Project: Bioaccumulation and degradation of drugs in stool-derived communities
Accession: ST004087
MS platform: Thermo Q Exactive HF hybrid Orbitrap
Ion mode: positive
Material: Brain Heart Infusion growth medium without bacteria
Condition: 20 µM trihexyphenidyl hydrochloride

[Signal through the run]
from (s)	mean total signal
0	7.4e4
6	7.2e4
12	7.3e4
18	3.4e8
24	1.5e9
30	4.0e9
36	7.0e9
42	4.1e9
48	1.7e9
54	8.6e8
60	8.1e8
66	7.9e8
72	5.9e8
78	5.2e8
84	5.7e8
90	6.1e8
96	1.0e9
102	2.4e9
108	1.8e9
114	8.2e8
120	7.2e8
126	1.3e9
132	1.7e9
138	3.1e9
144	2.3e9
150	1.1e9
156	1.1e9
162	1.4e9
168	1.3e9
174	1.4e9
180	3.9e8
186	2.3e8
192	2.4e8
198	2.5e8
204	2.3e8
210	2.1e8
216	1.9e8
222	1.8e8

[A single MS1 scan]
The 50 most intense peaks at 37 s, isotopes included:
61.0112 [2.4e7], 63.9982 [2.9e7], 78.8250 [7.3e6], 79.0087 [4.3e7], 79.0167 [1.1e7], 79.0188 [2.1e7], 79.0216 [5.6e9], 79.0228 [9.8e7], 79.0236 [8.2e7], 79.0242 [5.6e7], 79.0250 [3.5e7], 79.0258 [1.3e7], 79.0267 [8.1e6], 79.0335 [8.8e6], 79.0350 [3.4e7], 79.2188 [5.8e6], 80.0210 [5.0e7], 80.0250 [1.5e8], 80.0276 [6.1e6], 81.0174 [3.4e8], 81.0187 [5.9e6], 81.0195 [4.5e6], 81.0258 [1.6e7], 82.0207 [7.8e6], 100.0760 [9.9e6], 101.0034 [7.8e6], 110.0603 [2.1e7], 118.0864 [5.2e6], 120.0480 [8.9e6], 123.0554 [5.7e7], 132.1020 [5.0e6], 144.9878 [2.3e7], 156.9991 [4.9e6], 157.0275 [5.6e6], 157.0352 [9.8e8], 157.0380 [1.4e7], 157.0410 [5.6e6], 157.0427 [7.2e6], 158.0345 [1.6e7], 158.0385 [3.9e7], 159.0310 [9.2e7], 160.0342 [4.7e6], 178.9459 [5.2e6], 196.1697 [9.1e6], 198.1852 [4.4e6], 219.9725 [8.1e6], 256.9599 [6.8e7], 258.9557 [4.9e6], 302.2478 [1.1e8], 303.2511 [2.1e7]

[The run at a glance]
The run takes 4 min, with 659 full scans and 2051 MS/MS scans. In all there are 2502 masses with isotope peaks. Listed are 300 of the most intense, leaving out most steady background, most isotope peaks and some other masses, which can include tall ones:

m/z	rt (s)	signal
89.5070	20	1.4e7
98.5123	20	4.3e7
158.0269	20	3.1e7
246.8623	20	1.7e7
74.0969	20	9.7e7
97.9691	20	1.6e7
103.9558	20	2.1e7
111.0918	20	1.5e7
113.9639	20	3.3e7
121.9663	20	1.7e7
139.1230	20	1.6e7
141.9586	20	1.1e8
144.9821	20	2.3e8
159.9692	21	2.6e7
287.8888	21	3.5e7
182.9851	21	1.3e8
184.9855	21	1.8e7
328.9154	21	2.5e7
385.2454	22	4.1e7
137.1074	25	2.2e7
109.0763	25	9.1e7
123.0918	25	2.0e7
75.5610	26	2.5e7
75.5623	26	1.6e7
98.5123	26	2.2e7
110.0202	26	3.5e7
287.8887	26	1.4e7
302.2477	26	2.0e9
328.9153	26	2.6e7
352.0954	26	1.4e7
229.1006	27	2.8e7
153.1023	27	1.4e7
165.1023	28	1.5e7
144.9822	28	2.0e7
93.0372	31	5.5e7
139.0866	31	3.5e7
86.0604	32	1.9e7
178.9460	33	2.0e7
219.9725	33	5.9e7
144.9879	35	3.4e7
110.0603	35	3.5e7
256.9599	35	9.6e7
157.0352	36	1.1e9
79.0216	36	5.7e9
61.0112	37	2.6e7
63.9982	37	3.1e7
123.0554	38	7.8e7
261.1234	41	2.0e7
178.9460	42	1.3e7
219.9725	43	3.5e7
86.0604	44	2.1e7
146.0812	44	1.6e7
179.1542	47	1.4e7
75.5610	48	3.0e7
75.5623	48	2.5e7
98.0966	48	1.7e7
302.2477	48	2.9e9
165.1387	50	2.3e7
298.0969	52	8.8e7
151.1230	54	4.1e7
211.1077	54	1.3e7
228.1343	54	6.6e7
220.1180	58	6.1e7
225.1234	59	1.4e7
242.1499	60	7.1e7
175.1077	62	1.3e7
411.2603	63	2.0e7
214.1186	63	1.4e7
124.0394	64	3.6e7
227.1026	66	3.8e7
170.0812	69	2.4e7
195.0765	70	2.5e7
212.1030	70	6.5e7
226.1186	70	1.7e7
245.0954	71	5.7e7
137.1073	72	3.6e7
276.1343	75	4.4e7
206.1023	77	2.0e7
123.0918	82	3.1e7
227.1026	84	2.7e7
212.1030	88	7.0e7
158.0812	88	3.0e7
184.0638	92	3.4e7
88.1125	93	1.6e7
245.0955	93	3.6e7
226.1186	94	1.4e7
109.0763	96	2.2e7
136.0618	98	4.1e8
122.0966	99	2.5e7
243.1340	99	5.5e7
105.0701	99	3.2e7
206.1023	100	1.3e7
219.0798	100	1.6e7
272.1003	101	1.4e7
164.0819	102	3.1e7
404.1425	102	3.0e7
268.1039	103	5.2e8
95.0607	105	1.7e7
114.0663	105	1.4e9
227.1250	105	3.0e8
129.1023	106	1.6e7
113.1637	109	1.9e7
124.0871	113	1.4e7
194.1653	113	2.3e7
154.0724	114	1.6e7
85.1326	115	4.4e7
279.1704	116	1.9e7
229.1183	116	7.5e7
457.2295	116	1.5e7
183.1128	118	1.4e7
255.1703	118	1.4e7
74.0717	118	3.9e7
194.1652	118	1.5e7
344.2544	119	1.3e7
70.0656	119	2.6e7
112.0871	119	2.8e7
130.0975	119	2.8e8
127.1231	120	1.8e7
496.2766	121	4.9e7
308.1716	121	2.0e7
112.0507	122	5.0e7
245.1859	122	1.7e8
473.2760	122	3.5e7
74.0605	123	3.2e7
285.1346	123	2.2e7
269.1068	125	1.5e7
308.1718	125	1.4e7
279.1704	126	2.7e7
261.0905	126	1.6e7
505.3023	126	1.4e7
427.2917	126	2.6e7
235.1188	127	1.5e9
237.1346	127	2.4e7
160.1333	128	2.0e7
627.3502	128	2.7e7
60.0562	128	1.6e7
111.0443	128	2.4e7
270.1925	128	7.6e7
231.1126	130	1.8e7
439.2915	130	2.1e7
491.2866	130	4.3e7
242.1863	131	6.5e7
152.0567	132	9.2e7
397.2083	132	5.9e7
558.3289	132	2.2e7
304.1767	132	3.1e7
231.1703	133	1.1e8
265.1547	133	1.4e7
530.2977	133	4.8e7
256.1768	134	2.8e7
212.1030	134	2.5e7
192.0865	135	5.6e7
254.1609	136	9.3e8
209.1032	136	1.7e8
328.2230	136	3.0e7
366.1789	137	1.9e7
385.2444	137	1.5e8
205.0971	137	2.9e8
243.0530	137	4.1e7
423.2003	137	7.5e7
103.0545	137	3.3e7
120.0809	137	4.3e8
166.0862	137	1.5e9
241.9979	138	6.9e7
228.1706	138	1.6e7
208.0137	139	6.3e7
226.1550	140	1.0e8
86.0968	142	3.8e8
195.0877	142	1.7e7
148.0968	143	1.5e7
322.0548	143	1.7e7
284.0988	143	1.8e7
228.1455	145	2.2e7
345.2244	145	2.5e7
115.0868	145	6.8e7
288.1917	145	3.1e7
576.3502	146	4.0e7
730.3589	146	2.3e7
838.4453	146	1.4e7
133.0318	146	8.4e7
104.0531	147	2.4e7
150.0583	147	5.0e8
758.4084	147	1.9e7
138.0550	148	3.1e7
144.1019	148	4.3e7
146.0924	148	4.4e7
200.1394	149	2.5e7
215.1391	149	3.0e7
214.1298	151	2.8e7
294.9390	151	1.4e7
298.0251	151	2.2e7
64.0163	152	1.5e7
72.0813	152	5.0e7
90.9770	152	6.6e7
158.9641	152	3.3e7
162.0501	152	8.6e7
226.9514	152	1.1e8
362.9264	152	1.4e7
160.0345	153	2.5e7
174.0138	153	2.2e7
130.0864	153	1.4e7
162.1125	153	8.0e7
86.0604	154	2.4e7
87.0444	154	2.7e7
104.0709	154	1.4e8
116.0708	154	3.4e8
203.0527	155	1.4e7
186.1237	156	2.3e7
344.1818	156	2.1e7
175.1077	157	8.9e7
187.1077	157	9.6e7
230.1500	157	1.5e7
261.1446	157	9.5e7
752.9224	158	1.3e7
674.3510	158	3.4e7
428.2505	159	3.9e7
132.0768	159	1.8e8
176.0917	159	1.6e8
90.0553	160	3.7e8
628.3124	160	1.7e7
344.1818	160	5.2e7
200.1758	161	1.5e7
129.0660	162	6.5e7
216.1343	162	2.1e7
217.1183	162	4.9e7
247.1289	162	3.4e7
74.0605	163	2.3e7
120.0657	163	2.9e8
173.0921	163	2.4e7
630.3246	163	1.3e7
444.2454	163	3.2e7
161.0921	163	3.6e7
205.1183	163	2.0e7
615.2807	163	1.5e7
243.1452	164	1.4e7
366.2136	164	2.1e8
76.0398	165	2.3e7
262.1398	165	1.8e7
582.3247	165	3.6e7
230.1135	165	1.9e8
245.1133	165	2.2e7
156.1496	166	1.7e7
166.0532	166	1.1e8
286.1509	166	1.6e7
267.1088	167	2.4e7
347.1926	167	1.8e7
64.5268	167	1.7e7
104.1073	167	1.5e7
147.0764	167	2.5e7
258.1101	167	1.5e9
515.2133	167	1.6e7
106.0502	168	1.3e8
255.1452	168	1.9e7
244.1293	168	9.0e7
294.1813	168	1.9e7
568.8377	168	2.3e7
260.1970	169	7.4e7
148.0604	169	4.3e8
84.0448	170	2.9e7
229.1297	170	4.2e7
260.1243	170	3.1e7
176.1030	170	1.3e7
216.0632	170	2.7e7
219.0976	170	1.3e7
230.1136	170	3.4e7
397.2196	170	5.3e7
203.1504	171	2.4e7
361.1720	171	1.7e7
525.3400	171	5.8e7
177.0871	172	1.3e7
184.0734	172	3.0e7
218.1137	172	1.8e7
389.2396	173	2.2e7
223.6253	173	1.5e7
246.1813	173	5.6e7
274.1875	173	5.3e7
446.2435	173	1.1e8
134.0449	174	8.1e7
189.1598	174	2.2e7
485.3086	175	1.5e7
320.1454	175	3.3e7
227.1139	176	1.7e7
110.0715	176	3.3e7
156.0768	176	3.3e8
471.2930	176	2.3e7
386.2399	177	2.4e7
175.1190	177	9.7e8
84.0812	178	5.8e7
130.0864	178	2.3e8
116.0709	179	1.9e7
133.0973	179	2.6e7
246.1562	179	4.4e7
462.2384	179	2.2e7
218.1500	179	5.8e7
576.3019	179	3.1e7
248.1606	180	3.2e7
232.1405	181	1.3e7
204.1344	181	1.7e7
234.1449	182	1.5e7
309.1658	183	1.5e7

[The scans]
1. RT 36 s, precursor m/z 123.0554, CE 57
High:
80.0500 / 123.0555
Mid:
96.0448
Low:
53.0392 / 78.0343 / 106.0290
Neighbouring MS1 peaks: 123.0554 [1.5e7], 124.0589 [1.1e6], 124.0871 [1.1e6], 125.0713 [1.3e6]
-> C6H6N2O, seen as [M+H]+. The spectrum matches Nicotinamide, NC(=O)c1cccnc1 (MSI level 2).
Fragment ions:
  123.0555 C6H7N2O+ precursor
  106.0290 C6H4NO+ loss of NH3
  96.0448 C5H6NO+ loss of HCN
  80.0500 C5H6N+ loss of HNCO
  78.0343 C5H4N+ loss of CH3NO
  53.0392 C4H5+ loss of C2H2N2O

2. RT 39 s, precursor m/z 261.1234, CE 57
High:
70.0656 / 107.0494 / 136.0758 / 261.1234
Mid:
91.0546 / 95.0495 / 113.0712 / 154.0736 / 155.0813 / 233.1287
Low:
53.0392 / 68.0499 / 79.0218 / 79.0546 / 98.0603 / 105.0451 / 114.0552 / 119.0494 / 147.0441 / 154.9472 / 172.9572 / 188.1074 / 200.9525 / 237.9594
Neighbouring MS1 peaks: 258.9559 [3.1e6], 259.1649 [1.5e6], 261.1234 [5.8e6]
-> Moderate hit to cyclo(tyrosyl-prolyl), O=C1C(Cc2ccc(O)cc2)N=C(O)C2CCCN12; C14H16N2O3 as [M+H]+. The formula is firmer than the structure.
Fragment ions:
  261.1234 C14H17N2O3+ precursor
  233.1287 C13H17N2O2+ loss of CO
  188.1074 C12H14NO+ loss of C2H3NO2
  155.0813 C7H11N2O2+
  154.0736 C7H10N2O2+•
  147.0441 C9H7O2+
  136.0758 C8H10NO+
  119.0494 C8H7O+
  114.0552 C5H8NO2+
  113.0712 C5H9N2O+
  107.0494 C7H7O+
  105.0451 C6H5N2+
  98.0603 C5H8NO+
  95.0495 C6H7O+
  91.0546 C7H7+
  79.0546 C6H7+
  70.0656 C4H8N+

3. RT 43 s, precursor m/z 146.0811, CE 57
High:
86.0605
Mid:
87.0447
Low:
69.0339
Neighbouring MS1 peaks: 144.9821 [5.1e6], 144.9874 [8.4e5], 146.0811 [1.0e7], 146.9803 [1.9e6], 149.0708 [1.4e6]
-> [M+H]+ of C6H11NO3, probably 4-acetamidobutanoate, CC(=O)NCCCC(=O)O. Confidence 0.76.
Fragment ions:
  87.0447 C4H7O2+ (piece *CCCC(=O)O)
  86.0605 C4H8NO+ (piece *CCNC(C)=O)
Possible structures for C6H11NO3 [M+H]+ (probability):
  4-acetamidobutanoate, CC(=O)NCCCC(=O)O, p=76%
  other, p=24%

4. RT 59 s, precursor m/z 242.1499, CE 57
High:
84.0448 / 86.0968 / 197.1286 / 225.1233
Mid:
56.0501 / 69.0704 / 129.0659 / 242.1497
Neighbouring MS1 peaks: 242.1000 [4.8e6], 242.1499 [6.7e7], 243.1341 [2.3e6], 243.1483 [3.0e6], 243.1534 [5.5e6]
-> Tentatively CC(C)CC1NC(=O)C(CCC(N)=O)NC1=O or a related isomer (C11H19N3O3, [M+H]+). Confidence 0.64.
Fragment ions:
  242.1497 C11H20N3O3+ precursor
  225.1233 C11H17N2O3+ loss of NH3
  197.1286 C10H17N2O2+ loss of CH3NO
  129.0659 C5H9N2O2+
  86.0968 C5H12N+
  84.0448 C4H6NO+
  69.0704 C5H9+
  56.0501 C3H6N+

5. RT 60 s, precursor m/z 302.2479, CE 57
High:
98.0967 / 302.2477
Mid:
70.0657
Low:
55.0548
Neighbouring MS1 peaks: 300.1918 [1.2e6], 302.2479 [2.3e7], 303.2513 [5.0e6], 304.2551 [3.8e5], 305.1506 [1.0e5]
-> [M+H]+ of C20H31NO; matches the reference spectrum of C1CCCN(CCC(O)(c2ccccc2)C2CCCCC2)C1.
Fragment ions:
  302.2477 C20H32NO+ precursor
  98.0967 C6H12N+ (piece *CN1CCCCC1)
  70.0657 C4H8N+
  55.0548 C4H7+

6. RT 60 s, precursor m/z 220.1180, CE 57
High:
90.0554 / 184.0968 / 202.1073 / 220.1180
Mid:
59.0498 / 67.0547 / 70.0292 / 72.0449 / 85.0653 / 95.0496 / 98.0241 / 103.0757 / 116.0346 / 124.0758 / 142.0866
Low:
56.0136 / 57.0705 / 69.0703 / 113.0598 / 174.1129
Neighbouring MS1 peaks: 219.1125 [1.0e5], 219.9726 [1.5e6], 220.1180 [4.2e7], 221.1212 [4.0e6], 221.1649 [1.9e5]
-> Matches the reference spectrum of pantothenic acid. Formula C9H17NO5, ion [M+H]+, structure CC(C)(CO)C(O)C(=O)NCCC(=O)O.
Fragment ions:
  220.1180 C9H18NO5+ precursor
  202.1073 C9H16NO4+ loss of H2O
  184.0968 C9H14NO3+ loss of 2 H2O
  174.1129 C8H16NO3+ loss of CH2O2
  142.0866 C7H12NO2+ loss of C2H6O3
  124.0758 C7H10NO+
  116.0346 C4H6NO3+ (piece *C(=O)NCCC(=O)O)
  113.0598 C6H9O2+
  103.0757 C5H11O2+ (piece *C(O)C(C)(C)CO)
  98.0241 C4H4NO2+
  95.0496 C6H7O+
  90.0554 C3H8NO2+
  85.0653 C5H9O+
  72.0449 C3H6NO+
  70.0292 C3H4NO+
  69.0703 C5H9+
  67.0547 C5H7+
  59.0498 C3H7O+
  57.0705 C4H9+

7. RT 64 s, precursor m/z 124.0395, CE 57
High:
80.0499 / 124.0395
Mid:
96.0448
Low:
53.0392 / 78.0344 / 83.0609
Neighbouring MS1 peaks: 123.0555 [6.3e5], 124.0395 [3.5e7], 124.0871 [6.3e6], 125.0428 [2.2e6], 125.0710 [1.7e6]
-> C6H5NO2, seen as [M+H]+. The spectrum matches nicotinic acid, OC(=O)c1cccnc1 (MSI level 2). The isomer Isonicotinic acid (O=C(O)c1ccncc1) fits about as well.
Fragment ions:
  124.0395 C6H6NO2+ precursor
  96.0448 C5H6NO+ loss of CO
  80.0499 C5H6N+ loss of CO2
  78.0344 C5H4N+ loss of CH2O2
  53.0392 C4H5+ loss of C2HNO2

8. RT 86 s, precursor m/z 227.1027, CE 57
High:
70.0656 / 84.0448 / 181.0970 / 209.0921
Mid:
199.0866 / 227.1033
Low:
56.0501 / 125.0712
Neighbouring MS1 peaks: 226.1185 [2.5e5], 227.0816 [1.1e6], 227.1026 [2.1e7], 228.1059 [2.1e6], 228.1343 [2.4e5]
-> Tentatively Cyclo(Pro-Glu), O=C(O)CCC1NC(=O)C2CCCN2C1=O or a related isomer (C10H14N2O4, [M+H]+). Confidence 0.59.
Fragment ions:
  227.1033 C10H15N2O4+ precursor
  209.0921 C10H13N2O3+ loss of H2O
  181.0970 C9H13N2O2+ loss of CH2O2
  125.0712 C6H9N2O+
  84.0448 C4H6NO+
  70.0656 C4H8N+

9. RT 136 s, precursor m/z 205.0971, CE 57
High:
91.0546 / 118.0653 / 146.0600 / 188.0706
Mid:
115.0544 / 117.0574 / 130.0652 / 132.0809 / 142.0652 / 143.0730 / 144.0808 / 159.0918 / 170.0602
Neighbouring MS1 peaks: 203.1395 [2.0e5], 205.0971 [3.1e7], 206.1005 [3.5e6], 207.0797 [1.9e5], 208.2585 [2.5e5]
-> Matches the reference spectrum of Tryptophan. Formula C11H12N2O2, ion [M+H]+, structure NC(Cc1c[nH]c2ccccc12)C(=O)O.
Fragment ions:
  188.0706 C11H10NO2+ loss of NH3
  170.0602 C11H8NO+ loss of H2O + NH3
  159.0918 C10H11N2+ tryptophan immonium
  146.0600 C9H8NO+ loss of C2H5NO
  144.0808 C10H10N+ loss of CH3NO2
  143.0730 C10H9N+•
  142.0652 C10H8N+ loss of CH5NO2
  132.0809 C9H10N+ (piece *Cc1c[nH]c2ccccc12)
  130.0652 C9H8N+ indolylmethyl (quinolinium)
  118.0653 C8H8N+ (piece *c1c[nH]c2ccccc12)
  117.0574 C8H7N+•
  115.0544 C9H7+ loss of C2H6N2O2
  91.0546 C7H7+

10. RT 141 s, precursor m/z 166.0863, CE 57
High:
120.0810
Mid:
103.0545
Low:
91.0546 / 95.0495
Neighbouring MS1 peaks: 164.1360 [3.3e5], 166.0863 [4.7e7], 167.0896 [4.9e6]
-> [M+H]+ of Phenylalanine (C9H11NO2); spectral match. NC(Cc1ccccc1)C(=O)O.
Fragment ions:
  120.0810 C8H10N+ loss of CH2O2
  103.0545 C8H7+ loss of CH5NO2
  91.0546 C7H7+ loss of C2H5NO2

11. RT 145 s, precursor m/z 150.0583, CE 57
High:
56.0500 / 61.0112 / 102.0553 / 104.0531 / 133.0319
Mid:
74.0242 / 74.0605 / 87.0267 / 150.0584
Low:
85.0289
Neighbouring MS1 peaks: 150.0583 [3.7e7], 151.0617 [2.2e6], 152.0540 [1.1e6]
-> C5H11NO2S, seen as [M+H]+. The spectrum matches Methionine, CSCCC(N)C(=O)O (MSI level 2).
Fragment ions:
  150.0584 C5H12NO2S+ precursor
  133.0319 C5H9O2S+ loss of NH3
  104.0531 C4H10NS+ loss of CH2O2
  102.0553 C4H8NO2+ loss of CH4S
  87.0267 C4H7S+ loss of CH5NO2
  85.0289 C4H5O2+
  74.0605 C3H8NO+ loss of C2H4OS
  74.0242 C2H4NO2+ loss of C3H8S
  61.0112 C2H5S+ loss of C3H7NO2
  56.0500 C3H6N+ loss of C2H6O2S

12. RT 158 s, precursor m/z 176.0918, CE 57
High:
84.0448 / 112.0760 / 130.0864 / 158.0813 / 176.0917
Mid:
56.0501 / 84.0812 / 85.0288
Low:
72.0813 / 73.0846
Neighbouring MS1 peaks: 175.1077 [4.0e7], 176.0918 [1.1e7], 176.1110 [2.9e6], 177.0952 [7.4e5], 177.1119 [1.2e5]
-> C7H13NO4, [M+H]+, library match (level 2). SMILES C(=O)(O)CCC(NCC)C(=O)O.
Fragment ions:
  176.0917 C7H14NO4+ precursor
  158.0813 C7H12NO3+ loss of H2O
  130.0864 C6H12NO2+ loss of CH2O2
  112.0760 C6H10NO+ loss of CH2O2 + H2O
  85.0288 C4H5O2+ loss of C3H9NO2
  84.0812 C5H10N+ loss of C2H4O4
  84.0448 C4H6NO+ loss of C3H8O3

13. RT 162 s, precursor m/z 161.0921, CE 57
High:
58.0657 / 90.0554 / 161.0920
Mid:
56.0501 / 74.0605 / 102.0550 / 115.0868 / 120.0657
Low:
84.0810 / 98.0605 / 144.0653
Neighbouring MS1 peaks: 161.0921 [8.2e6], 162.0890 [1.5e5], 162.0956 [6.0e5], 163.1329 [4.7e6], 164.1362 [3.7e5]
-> Likely alanyl-L-alanine, CC(N)C(=O)NC(C)C(=O)O or a close isomer (C6H12N2O3, [M+H]+). Confidence 0.71.
Fragment ions:
  161.0920 C6H13N2O3+ precursor
  120.0657 C4H10NO3+ loss of C2H3N
  115.0868 C5H11N2O+ loss of CH2O2
  102.0550 C4H8NO2+ loss of C2H5NO
  90.0554 C3H8NO2+ loss of C3H5NO
  74.0605 C3H8NO+ loss of C3H5NO2
  58.0657 C3H8N+
  56.0501 C3H6N+

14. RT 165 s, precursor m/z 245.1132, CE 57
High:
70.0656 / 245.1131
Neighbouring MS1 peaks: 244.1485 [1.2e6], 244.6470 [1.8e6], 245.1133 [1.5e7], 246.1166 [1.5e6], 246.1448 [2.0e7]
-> Likely Prolylglutamic acid, O=C(O)CCC(NC(=O)C1CCCN1)C(=O)O or a close isomer (C10H16N2O5, [M+H]+). Confidence 0.80.
Fragment ions:
  245.1131 C10H17N2O5+ precursor
  70.0656 C4H8N+

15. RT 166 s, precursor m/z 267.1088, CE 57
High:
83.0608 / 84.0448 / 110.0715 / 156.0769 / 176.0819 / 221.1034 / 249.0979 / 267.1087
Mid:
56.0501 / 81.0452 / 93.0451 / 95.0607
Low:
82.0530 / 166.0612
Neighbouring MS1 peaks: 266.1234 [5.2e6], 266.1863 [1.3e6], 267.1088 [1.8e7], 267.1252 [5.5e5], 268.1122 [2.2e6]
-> Tentatively O=C1CCC(C(=O)NC(Cc2cnc[nH]2)C(=O)O)N1 or a related isomer (C11H14N4O4, [M+H]+). Confidence 0.63. Likely class: Carboxylic acids and derivatives.
Fragment ions:
  267.1087 C11H15N4O4+ precursor
  221.1034 C10H13N4O2+ loss of CH2O2
  176.0819 C9H10N3O+ loss of C2H5NO3
  156.0769 C6H10N3O2+
  110.0715 C5H8N3+
  95.0607 C5H7N2+
  93.0451 C5H5N2+
  84.0448 C4H6NO+
  83.0608 C4H7N2+
  81.0452 C4H5N2+
  56.0501 C3H6N+

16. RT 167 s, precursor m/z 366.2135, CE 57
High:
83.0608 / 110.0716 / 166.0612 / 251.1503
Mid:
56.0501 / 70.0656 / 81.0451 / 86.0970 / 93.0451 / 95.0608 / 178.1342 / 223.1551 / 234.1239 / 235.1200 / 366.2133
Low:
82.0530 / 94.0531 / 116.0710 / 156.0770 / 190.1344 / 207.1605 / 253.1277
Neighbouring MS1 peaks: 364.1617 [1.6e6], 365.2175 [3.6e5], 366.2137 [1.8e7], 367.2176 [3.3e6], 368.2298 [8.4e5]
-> Tentatively CC(C)CC(N)C(=O)NC(Cc1cnc[nH]1)C(=O)N1CCCC1C(=O)O or a related isomer (C17H27N5O4, [M+H]+). Confidence 0.52.
Fragment ions:
  366.2133 C17H28N5O4+ precursor
  251.1503 C12H19N4O2+
  235.1200 C11H15N4O2+
  234.1239 C12H16N3O2+
  223.1551 C11H19N4O+
  178.1342 C10H16N3+
  166.0612 C7H8N3O2+
  156.0770 C6H10N3O2+
  110.0716 C5H8N3+
  95.0608 C5H7N2+
  93.0451 C5H5N2+
  86.0970 C5H12N+
  83.0608 C4H7N2+
  81.0451 C4H5N2+
  70.0656 C4H8N+
  56.0501 C3H6N+
Possible structures for C17H27N5O4 [M+H]+ (probability):
  CC(C)CC(N)C(=O)NC(Cc1cnc[nH]1)C(=O)N1CCCC1C(=O)O, p=39%
  CCC(C)C(N)C(=O)NC(Cc1cnc[nH]1)C(=O)N1CCCC1C(=O)O, p=17%
  other, p=44%

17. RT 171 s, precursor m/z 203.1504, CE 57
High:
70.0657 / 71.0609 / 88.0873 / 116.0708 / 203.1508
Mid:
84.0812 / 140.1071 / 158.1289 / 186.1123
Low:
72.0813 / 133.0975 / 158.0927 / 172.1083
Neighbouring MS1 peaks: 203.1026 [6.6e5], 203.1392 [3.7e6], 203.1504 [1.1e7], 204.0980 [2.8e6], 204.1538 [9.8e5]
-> [M+H]+ of C8H18N4O2; best candidate, uncertain: Symmetric dimethylarginine, CN=C(NC)NCCCC(N)C(=O)O. Confidence 0.63.
Fragment ions:
  203.1508 C8H19N4O2+ precursor
  158.1289 C7H16N3O+ loss of CH3NO
  116.0708 C5H10NO2+ loss of C3H9N3
  88.0873 C3H10N3+
  84.0812 C5H10N+
  71.0609 C3H7N2+
  70.0657 C4H8N+
Possible structures for C8H18N4O2 [M+H]+ (probability):
  Symmetric dimethylarginine, CN=C(NC)NCCCC(N)C(=O)O, p=63%
  N,N-dimethylarginine, [H]N=C(NCCCC(N)C(=O)O)N(C)C, p=3%
  other, p=34%

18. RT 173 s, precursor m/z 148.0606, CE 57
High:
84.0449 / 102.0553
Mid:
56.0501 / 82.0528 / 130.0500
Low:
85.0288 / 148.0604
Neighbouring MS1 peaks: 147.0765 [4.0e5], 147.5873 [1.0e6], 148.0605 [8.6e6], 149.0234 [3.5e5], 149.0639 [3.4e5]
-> C5H9NO4, seen as [M+H]+. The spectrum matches glutamic acid, C(CC(N)C(=O)O)C(=O)O (MSI level 2).
Fragment ions:
  148.0604 C5H10NO4+ precursor
  130.0500 C5H8NO3+ loss of H2O
  102.0553 C4H8NO2+ loss of CH2O2
  85.0288 C4H5O2+ loss of CH5NO2
  84.0449 C4H6NO+ loss of CH2O2 + H2O
  56.0501 C3H6N+ loss of C2H4O4

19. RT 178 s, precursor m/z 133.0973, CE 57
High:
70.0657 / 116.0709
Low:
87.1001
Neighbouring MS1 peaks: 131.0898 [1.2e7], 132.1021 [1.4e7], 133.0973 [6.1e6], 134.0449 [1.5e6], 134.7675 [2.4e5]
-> [M+H]+ of C5H12N2O2, probably Ornithine, NCCCC(N)C(=O)O. Confidence 0.83. Likely class: Carboxylic acids and derivatives.
Fragment ions:
  116.0709 C5H10NO2+ loss of NH3
  70.0657 C4H8N+ loss of CH5NO2
Possible structures for C5H12N2O2 [M+H]+ (probability):
  Ornithine, NCCCC(N)C(=O)O, p=83%
  other, p=17%

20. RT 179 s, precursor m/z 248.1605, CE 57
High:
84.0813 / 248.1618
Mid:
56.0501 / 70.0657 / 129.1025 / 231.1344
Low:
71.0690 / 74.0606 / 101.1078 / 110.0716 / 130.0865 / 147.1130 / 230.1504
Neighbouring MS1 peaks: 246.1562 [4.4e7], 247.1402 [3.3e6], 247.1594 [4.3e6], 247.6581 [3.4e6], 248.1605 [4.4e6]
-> Likely Thr-Lys, CC(O)C(N)C(=O)NC(CCCCN)C(=O)O or a close isomer (C10H21N3O4, [M+H]+). Confidence 0.71.
Fragment ions:
  248.1618 C10H22N3O4+ precursor
  231.1344 C10H19N2O4+ loss of NH3
  130.0865 C6H12NO2+
  129.1025 C6H13N2O+
  110.0716 C5H8N3+
  84.0813 C5H10N+
  74.0606 C3H8NO+
  70.0657 C4H8N+
  56.0501 C3H6N+

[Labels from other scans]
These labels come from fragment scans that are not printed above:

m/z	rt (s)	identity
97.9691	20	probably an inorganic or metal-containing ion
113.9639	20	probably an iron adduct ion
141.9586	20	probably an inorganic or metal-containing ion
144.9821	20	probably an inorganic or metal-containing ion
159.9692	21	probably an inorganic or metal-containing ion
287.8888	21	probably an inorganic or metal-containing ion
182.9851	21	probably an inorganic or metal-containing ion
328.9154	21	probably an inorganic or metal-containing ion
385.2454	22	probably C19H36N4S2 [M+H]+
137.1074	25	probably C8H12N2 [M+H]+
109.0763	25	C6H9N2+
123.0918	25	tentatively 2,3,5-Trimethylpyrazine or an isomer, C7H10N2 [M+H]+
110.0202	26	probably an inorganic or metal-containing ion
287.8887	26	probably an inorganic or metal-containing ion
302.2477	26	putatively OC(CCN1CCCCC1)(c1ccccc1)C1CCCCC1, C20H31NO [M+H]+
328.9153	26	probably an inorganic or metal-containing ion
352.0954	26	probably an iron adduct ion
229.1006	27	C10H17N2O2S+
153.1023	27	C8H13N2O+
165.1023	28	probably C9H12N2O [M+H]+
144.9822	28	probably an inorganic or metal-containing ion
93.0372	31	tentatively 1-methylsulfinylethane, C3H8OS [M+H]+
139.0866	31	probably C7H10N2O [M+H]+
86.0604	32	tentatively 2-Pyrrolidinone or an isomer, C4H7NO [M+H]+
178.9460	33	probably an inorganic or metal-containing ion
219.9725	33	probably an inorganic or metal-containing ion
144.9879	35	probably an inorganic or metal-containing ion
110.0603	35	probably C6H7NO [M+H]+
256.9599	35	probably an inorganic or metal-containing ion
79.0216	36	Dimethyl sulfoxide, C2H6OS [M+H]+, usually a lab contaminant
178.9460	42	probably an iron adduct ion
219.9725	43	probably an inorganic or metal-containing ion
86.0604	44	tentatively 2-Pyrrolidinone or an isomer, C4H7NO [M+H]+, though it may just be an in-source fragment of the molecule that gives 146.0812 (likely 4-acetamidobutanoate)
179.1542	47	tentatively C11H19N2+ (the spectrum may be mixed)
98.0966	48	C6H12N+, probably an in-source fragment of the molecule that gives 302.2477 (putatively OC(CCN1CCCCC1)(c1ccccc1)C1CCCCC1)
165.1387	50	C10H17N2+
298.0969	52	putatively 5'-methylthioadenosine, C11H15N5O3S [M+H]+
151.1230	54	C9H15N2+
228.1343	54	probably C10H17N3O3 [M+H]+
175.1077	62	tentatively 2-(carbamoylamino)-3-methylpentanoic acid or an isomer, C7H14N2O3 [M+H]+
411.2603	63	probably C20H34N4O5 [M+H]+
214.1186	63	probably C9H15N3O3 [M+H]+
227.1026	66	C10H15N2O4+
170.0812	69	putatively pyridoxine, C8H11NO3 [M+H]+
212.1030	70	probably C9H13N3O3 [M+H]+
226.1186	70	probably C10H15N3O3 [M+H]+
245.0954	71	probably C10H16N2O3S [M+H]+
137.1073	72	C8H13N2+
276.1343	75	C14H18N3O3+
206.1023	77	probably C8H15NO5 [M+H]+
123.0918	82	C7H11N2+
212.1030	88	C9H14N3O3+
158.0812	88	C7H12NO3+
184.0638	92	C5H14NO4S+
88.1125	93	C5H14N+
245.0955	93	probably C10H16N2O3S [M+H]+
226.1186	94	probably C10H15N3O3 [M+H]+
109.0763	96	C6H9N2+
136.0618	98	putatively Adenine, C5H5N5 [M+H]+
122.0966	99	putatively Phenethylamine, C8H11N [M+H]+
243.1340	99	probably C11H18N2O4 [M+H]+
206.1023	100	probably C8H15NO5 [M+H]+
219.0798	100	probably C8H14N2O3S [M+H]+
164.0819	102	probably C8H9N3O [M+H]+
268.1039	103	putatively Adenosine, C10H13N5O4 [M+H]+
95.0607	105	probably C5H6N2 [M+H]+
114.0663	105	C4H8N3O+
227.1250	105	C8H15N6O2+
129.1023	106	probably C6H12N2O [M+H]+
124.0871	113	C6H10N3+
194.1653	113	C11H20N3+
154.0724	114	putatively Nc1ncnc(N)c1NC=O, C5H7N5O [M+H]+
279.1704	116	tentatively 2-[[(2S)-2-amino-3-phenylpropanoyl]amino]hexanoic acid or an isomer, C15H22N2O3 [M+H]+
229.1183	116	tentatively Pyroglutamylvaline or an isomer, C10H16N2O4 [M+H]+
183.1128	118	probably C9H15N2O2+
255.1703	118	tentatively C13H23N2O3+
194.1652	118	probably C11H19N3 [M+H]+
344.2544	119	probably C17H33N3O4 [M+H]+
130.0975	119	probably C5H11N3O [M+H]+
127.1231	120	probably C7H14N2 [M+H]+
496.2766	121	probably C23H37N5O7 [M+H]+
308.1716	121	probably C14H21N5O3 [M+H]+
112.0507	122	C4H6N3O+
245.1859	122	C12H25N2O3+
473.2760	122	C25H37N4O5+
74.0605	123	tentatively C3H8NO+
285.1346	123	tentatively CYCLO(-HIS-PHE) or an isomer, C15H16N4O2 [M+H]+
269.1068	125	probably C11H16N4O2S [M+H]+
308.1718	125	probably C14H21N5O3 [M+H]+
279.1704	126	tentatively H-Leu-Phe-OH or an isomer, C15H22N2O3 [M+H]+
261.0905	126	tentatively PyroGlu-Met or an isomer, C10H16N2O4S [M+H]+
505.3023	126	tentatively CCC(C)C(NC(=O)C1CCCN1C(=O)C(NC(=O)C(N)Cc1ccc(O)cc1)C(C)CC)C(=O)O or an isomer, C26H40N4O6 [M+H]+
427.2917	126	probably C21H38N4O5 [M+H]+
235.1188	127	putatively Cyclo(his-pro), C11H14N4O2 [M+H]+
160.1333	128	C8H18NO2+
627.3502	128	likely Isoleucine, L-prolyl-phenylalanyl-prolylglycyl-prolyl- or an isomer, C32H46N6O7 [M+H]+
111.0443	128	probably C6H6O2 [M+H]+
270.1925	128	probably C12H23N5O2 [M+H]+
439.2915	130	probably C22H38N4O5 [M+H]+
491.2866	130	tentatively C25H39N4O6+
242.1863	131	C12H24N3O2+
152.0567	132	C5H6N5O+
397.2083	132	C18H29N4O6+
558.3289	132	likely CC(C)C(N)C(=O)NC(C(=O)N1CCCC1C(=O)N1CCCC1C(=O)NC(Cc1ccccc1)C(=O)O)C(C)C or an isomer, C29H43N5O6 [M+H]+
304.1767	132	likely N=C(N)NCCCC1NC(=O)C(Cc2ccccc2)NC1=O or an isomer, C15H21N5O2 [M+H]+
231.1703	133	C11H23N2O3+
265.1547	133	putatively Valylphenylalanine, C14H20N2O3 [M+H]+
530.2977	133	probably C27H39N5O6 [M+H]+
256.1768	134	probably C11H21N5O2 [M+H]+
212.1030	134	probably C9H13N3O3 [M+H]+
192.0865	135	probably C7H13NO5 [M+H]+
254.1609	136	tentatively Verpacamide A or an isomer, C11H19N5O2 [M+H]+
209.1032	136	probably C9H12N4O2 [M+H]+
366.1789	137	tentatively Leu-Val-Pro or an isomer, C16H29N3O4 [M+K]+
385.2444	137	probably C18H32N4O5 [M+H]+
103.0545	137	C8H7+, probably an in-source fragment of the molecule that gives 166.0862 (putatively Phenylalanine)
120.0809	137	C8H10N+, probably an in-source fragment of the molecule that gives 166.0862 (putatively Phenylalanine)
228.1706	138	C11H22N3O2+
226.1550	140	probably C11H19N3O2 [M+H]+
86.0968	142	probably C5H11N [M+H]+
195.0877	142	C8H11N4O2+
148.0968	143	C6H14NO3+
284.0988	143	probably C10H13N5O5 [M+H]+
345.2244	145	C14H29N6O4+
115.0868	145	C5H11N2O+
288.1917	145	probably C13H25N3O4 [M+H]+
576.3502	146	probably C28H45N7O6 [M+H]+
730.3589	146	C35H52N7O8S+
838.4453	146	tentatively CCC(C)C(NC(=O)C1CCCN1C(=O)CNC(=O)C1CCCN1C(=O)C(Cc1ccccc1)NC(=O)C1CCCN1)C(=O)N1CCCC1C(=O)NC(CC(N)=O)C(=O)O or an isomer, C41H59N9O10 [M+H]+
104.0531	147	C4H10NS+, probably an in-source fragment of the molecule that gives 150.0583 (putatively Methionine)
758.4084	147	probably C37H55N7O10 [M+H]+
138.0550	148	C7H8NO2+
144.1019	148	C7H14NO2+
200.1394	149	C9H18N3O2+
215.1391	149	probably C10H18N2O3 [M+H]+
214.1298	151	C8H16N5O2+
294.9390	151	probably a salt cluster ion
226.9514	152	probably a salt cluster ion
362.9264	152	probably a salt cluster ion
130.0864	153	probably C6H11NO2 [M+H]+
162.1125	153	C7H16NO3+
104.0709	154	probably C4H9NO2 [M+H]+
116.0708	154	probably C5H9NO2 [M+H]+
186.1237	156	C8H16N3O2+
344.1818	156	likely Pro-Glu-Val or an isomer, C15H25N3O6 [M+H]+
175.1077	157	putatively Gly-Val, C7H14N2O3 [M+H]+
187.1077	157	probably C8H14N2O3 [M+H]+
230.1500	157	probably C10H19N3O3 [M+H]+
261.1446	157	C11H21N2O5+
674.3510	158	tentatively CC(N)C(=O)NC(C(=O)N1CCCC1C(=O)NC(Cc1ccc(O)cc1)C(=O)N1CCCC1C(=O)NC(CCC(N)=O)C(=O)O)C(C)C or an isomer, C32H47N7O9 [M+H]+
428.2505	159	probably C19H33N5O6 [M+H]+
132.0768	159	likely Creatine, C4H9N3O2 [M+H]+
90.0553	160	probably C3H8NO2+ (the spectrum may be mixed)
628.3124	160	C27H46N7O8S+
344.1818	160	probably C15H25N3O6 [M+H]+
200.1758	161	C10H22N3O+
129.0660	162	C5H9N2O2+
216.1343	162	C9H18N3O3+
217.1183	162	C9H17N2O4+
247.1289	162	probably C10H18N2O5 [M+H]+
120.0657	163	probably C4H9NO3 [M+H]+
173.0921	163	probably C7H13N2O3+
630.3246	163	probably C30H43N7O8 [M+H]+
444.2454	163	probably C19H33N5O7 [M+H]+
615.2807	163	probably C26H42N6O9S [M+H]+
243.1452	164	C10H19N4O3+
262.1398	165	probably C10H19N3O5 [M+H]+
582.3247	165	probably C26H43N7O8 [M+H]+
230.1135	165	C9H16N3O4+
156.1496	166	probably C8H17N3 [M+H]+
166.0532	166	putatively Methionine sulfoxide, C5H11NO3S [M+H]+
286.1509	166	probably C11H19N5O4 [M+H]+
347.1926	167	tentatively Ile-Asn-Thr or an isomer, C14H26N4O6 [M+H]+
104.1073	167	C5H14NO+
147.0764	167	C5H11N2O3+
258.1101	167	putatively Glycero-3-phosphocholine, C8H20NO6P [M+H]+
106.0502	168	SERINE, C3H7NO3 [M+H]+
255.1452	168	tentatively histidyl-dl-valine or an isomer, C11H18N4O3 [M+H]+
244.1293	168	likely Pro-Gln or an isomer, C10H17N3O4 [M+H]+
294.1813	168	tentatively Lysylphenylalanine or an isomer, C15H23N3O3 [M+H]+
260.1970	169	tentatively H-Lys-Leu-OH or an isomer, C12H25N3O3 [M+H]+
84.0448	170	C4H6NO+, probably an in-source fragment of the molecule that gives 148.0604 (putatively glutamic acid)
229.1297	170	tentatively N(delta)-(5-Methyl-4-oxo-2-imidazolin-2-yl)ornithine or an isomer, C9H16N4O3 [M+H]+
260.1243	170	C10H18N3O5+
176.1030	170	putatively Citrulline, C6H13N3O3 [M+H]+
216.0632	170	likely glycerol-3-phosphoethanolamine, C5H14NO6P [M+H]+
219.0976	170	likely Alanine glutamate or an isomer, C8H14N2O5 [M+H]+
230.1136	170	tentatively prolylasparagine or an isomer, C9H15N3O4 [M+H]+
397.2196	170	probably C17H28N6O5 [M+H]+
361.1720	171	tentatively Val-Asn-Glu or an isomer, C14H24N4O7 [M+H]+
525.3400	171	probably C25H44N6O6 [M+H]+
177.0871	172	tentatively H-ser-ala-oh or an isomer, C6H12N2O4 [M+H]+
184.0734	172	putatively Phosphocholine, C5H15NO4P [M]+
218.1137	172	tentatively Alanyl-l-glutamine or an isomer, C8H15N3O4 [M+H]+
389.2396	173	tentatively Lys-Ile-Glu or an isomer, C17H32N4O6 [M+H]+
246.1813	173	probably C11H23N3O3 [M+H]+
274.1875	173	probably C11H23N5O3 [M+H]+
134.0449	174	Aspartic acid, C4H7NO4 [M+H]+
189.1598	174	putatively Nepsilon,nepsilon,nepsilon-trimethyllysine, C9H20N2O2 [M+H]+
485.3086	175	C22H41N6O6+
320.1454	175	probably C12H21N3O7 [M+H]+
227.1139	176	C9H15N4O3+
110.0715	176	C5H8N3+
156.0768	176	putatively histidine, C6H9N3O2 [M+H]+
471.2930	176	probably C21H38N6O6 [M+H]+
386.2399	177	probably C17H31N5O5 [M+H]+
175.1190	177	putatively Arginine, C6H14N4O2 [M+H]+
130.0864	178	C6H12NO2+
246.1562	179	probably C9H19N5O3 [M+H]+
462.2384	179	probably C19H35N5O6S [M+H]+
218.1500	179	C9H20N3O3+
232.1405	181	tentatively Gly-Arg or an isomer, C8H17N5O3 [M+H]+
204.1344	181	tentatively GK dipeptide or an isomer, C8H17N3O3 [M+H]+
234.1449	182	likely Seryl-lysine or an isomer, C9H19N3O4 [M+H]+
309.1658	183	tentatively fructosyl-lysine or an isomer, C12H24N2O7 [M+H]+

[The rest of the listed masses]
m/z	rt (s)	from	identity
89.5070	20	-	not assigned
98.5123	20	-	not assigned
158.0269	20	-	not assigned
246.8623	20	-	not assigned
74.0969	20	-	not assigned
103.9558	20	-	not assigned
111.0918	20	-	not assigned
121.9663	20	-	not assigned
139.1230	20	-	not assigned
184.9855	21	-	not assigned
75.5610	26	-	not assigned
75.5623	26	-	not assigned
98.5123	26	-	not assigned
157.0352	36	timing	probably [2M+H]+ of the molecule that gives 79.0216 (Dimethyl sulfoxide), usually a lab contaminant
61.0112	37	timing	probably [M+H-H2O]+ of the molecule that gives 79.0216 (Dimethyl sulfoxide), usually a lab contaminant
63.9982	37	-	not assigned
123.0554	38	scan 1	putatively Nicotinamide, C6H6N2O [M+H]+
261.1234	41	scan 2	tentatively cyclo(tyrosyl-prolyl) or an isomer, C14H16N2O3 [M+H]+
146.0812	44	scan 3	likely 4-acetamidobutanoate, C6H11NO3 [M+H]+
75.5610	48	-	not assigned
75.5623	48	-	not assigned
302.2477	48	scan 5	putatively OC(CCN1CCCCC1)(c1ccccc1)C1CCCCC1, C20H31NO [M+H]+
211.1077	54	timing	probably [M+H-NH3]+ of the molecule that gives 228.1343 (C10H17N3O3)
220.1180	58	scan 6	putatively pantothenic acid, C9H17NO5 [M+H]+
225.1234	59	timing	probably [M+H-NH3]+ of the molecule that gives 242.1499 (tentatively CC(C)CC1NC(=O)C(CCC(N)=O)NC1=O or an isomer)
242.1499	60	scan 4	tentatively CC(C)CC1NC(=O)C(CCC(N)=O)NC1=O or an isomer, C11H19N3O3 [M+H]+
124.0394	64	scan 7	putatively nicotinic acid or an isomer, C6H5NO2 [M+H]+
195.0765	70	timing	probably [M+H-NH3]+ of the molecule that gives 212.1030 (C9H13N3O3)
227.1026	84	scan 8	tentatively Cyclo(Pro-Glu) or an isomer, C10H14N2O4 [M+H]+
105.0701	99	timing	probably [M+H-NH3]+ of the molecule that gives 122.0966 (putatively Phenethylamine)
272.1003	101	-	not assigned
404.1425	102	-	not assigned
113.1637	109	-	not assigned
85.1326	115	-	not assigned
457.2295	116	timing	probably [2M+H]+ of the molecule that gives 229.1183 (tentatively Pyroglutamylvaline or an isomer)
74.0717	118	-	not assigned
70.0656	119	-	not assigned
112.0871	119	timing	probably [M+H-H2O]+ of the molecule that gives 130.0975 (C5H11N3O)
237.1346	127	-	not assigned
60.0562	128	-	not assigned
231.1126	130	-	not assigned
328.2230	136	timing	probably [M+H]+ of the molecule that gives 366.1789 (tentatively Leu-Val-Pro or an isomer)
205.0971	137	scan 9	putatively Tryptophan, C11H12N2O2 [M+H]+
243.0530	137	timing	probably [M+K]+ of the molecule that gives 205.0971 (putatively Tryptophan)
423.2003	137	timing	probably [M+K]+ of the molecule that gives 385.2444 (C18H32N4O5)
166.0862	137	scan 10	putatively Phenylalanine, C9H11NO2 [M+H]+
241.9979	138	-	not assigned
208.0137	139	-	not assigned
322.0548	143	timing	probably [M+K]+ of the molecule that gives 284.0988 (C10H13N5O5)
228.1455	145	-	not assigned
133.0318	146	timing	probably [M+H-NH3]+ of the molecule that gives 150.0583 (putatively Methionine)
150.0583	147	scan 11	putatively Methionine, C5H11NO2S [M+H]+
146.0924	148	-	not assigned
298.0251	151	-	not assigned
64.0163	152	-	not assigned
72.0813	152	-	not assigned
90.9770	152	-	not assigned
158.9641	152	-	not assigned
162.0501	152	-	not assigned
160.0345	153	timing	probably [M+2Na-H]+ of the molecule that gives 116.0708 (C5H9NO2)
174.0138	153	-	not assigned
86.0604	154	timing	probably [M+H-H2O]+ of the molecule that gives 104.0709 (C4H9NO2)
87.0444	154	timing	probably [M+H-NH3]+ of the molecule that gives 104.0709 (C4H9NO2)
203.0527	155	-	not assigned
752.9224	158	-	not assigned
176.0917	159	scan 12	putatively CCNC(CCC(=O)O)C(=O)O, C7H13NO4 [M+H]+
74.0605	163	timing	probably an in-source fragment of the molecule that gives 161.0921 (likely alanyl-L-alanine or an isomer)
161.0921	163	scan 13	likely alanyl-L-alanine or an isomer, C6H12N2O3 [M+H]+
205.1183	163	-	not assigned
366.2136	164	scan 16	tentatively CC(C)CC(N)C(=O)NC(Cc1cnc[nH]1)C(=O)N1CCCC1C(=O)O or an isomer, C17H27N5O4 [M+H]+
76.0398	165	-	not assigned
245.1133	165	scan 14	likely Prolylglutamic acid or an isomer, C10H16N2O5 [M+H]+
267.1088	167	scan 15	tentatively O=C1CCC(C(=O)NC(Cc2cnc[nH]2)C(=O)O)N1 or an isomer, C11H14N4O4 [M+H]+
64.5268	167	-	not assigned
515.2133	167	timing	probably [2M+H]+ of the molecule that gives 258.1101 (putatively Glycero-3-phosphocholine)
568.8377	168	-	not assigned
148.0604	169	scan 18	putatively glutamic acid, C5H9NO4 [M+H]+
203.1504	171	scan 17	tentatively Symmetric dimethylarginine, C8H18N4O2 [M+H]+
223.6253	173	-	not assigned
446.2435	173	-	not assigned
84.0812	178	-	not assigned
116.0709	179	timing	probably [M+H-NH3]+ of the molecule that gives 133.0973 (likely Ornithine)
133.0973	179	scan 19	likely Ornithine, C5H12N2O2 [M+H]+
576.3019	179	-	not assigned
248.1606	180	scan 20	likely Thr-Lys or an isomer, C10H21N3O4 [M+H]+

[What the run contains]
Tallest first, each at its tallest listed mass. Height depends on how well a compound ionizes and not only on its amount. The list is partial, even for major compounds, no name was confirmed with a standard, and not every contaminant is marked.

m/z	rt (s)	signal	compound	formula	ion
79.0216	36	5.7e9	Dimethyl sulfoxide, usually a lab contaminant	C2H6OS	[M+H]+
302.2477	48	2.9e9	putatively OC(CCN1CCCCC1)(c1ccccc1)C1CCCCC1	C20H31NO	[M+H]+
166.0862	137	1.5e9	putatively Phenylalanine	C9H11NO2	[M+H]+
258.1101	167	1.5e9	putatively Glycero-3-phosphocholine	C8H20NO6P	[M+H]+
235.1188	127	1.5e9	putatively Cyclo(his-pro)	C11H14N4O2	[M+H]+
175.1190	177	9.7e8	putatively Arginine	C6H14N4O2	[M+H]+
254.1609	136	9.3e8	tentatively Verpacamide A or an isomer	C11H19N5O2	[M+H]+
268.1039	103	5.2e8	putatively Adenosine	C10H13N5O4	[M+H]+
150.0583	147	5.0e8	putatively Methionine	C5H11NO2S	[M+H]+
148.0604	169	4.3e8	putatively glutamic acid	C5H9NO4	[M+H]+
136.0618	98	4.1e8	putatively Adenine	C5H5N5	[M+H]+
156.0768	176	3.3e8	putatively histidine	C6H9N3O2	[M+H]+
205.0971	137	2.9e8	putatively Tryptophan	C11H12N2O2	[M+H]+
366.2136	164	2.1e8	tentatively CC(C)CC(N)C(=O)NC(Cc1cnc[nH]1)C(=O)N1CCCC1C(=O)O or an isomer	C17H27N5O4	[M+H]+
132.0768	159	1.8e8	likely Creatine	C4H9N3O2	[M+H]+
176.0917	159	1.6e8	putatively CCNC(CCC(=O)O)C(=O)O	C7H13NO4	[M+H]+
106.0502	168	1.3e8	SERINE	C3H7NO3	[M+H]+
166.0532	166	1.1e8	putatively Methionine sulfoxide	C5H11NO3S	[M+H]+
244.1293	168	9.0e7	likely Pro-Gln or an isomer	C10H17N3O4	[M+H]+
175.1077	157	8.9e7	putatively Gly-Val	C7H14N2O3	[M+H]+
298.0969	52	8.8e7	putatively 5'-methylthioadenosine	C11H15N5O3S	[M+H]+
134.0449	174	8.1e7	Aspartic acid	C4H7NO4	[M+H]+
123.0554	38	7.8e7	putatively Nicotinamide	C6H6N2O	[M+H]+
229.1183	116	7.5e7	tentatively Pyroglutamylvaline or an isomer	C10H16N2O4	[M+H]+
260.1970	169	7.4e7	tentatively H-Lys-Leu-OH or an isomer	C12H25N3O3	[M+H]+
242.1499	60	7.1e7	tentatively CC(C)CC1NC(=O)C(CCC(N)=O)NC1=O or an isomer	C11H19N3O3	[M+H]+
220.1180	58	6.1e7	putatively pantothenic acid	C9H17NO5	[M+H]+
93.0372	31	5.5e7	tentatively 1-methylsulfinylethane	C3H8OS	[M+H]+
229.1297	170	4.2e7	tentatively N(delta)-(5-Methyl-4-oxo-2-imidazolin-2-yl)ornithine or an isomer	C9H16N4O3	[M+H]+
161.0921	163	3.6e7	likely alanyl-L-alanine or an isomer	C6H12N2O3	[M+H]+
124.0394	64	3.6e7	putatively nicotinic acid or an isomer	C6H5NO2	[M+H]+
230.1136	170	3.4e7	tentatively prolylasparagine or an isomer	C9H15N3O4	[M+H]+
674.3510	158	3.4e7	tentatively CC(N)C(=O)NC(C(=O)N1CCCC1C(=O)NC(Cc1ccc(O)cc1)C(=O)N1CCCC1C(=O)NC(CCC(N)=O)C(=O)O)C(C)C or an isomer	C32H47N7O9	[M+H]+
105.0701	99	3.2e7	putatively Phenethylamine	C8H11N	probably [M+H-NH3]+
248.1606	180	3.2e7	likely Thr-Lys or an isomer	C10H21N3O4	[M+H]+
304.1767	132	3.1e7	likely N=C(N)NCCCC1NC(=O)C(Cc2ccccc2)NC1=O or an isomer	C15H21N5O2	[M+H]+
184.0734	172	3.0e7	putatively Phosphocholine	C5H15NO4P	[M]+
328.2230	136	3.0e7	tentatively Leu-Val-Pro or an isomer	C16H29N3O4	probably [M+H]+
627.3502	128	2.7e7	likely Isoleucine, L-prolyl-phenylalanyl-prolylglycyl-prolyl- or an isomer	C32H46N6O7	[M+H]+
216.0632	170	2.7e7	likely glycerol-3-phosphoethanolamine	C5H14NO6P	[M+H]+
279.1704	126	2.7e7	tentatively H-Leu-Phe-OH or an isomer	C15H22N2O3	[M+H]+
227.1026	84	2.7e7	tentatively Cyclo(Pro-Glu) or an isomer	C10H14N2O4	[M+H]+
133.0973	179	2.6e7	likely Ornithine	C5H12N2O2	[M+H]+
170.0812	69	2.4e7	putatively pyridoxine	C8H11NO3	[M+H]+
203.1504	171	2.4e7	tentatively Symmetric dimethylarginine	C8H18N4O2	[M+H]+
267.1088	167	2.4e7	tentatively O=C1CCC(C(=O)NC(Cc2cnc[nH]2)C(=O)O)N1 or an isomer	C11H14N4O4	[M+H]+
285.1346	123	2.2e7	tentatively CYCLO(-HIS-PHE) or an isomer	C15H16N4O2	[M+H]+
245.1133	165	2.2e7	likely Prolylglutamic acid or an isomer	C10H16N2O5	[M+H]+
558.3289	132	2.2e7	likely CC(C)C(N)C(=O)NC(C(=O)N1CCCC1C(=O)N1CCCC1C(=O)NC(Cc1ccccc1)C(=O)O)C(C)C or an isomer	C29H43N5O6	[M+H]+
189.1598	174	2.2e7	putatively Nepsilon,nepsilon,nepsilon-trimethyllysine	C9H20N2O2	[M+H]+
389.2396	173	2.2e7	tentatively Lys-Ile-Glu or an isomer	C17H32N4O6	[M+H]+
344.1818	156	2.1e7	likely Pro-Glu-Val or an isomer	C15H25N3O6	[M+H]+
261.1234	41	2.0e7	tentatively cyclo(tyrosyl-prolyl) or an isomer	C14H16N2O3	[M+H]+
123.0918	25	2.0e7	tentatively 2,3,5-Trimethylpyrazine or an isomer	C7H10N2	[M+H]+
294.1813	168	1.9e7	tentatively Lysylphenylalanine or an isomer	C15H23N3O3	[M+H]+
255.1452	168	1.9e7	tentatively histidyl-dl-valine or an isomer	C11H18N4O3	[M+H]+
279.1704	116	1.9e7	tentatively 2-[[(2S)-2-amino-3-phenylpropanoyl]amino]hexanoic acid or an isomer	C15H22N2O3	[M+H]+
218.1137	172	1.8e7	tentatively Alanyl-l-glutamine or an isomer	C8H15N3O4	[M+H]+
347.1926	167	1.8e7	tentatively Ile-Asn-Thr or an isomer	C14H26N4O6	[M+H]+
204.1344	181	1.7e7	tentatively GK dipeptide or an isomer	C8H17N3O3	[M+H]+
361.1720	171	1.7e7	tentatively Val-Asn-Glu or an isomer	C14H24N4O7	[M+H]+
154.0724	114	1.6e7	putatively Nc1ncnc(N)c1NC=O	C5H7N5O	[M+H]+
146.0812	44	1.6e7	likely 4-acetamidobutanoate	C6H11NO3	[M+H]+
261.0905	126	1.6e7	tentatively PyroGlu-Met or an isomer	C10H16N2O4S	[M+H]+
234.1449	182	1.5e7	likely Seryl-lysine or an isomer	C9H19N3O4	[M+H]+
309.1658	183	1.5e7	tentatively fructosyl-lysine or an isomer	C12H24N2O7	[M+H]+
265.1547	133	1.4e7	putatively Valylphenylalanine	C14H20N2O3	[M+H]+
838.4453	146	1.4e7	tentatively CCC(C)C(NC(=O)C1CCCN1C(=O)CNC(=O)C1CCCN1C(=O)C(Cc1ccccc1)NC(=O)C1CCCN1)C(=O)N1CCCC1C(=O)NC(CC(N)=O)C(=O)O or an isomer	C41H59N9O10	[M+H]+
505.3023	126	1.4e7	tentatively CCC(C)C(NC(=O)C1CCCN1C(=O)C(NC(=O)C(N)Cc1ccc(O)cc1)C(C)CC)C(=O)O or an isomer	C26H40N4O6	[M+H]+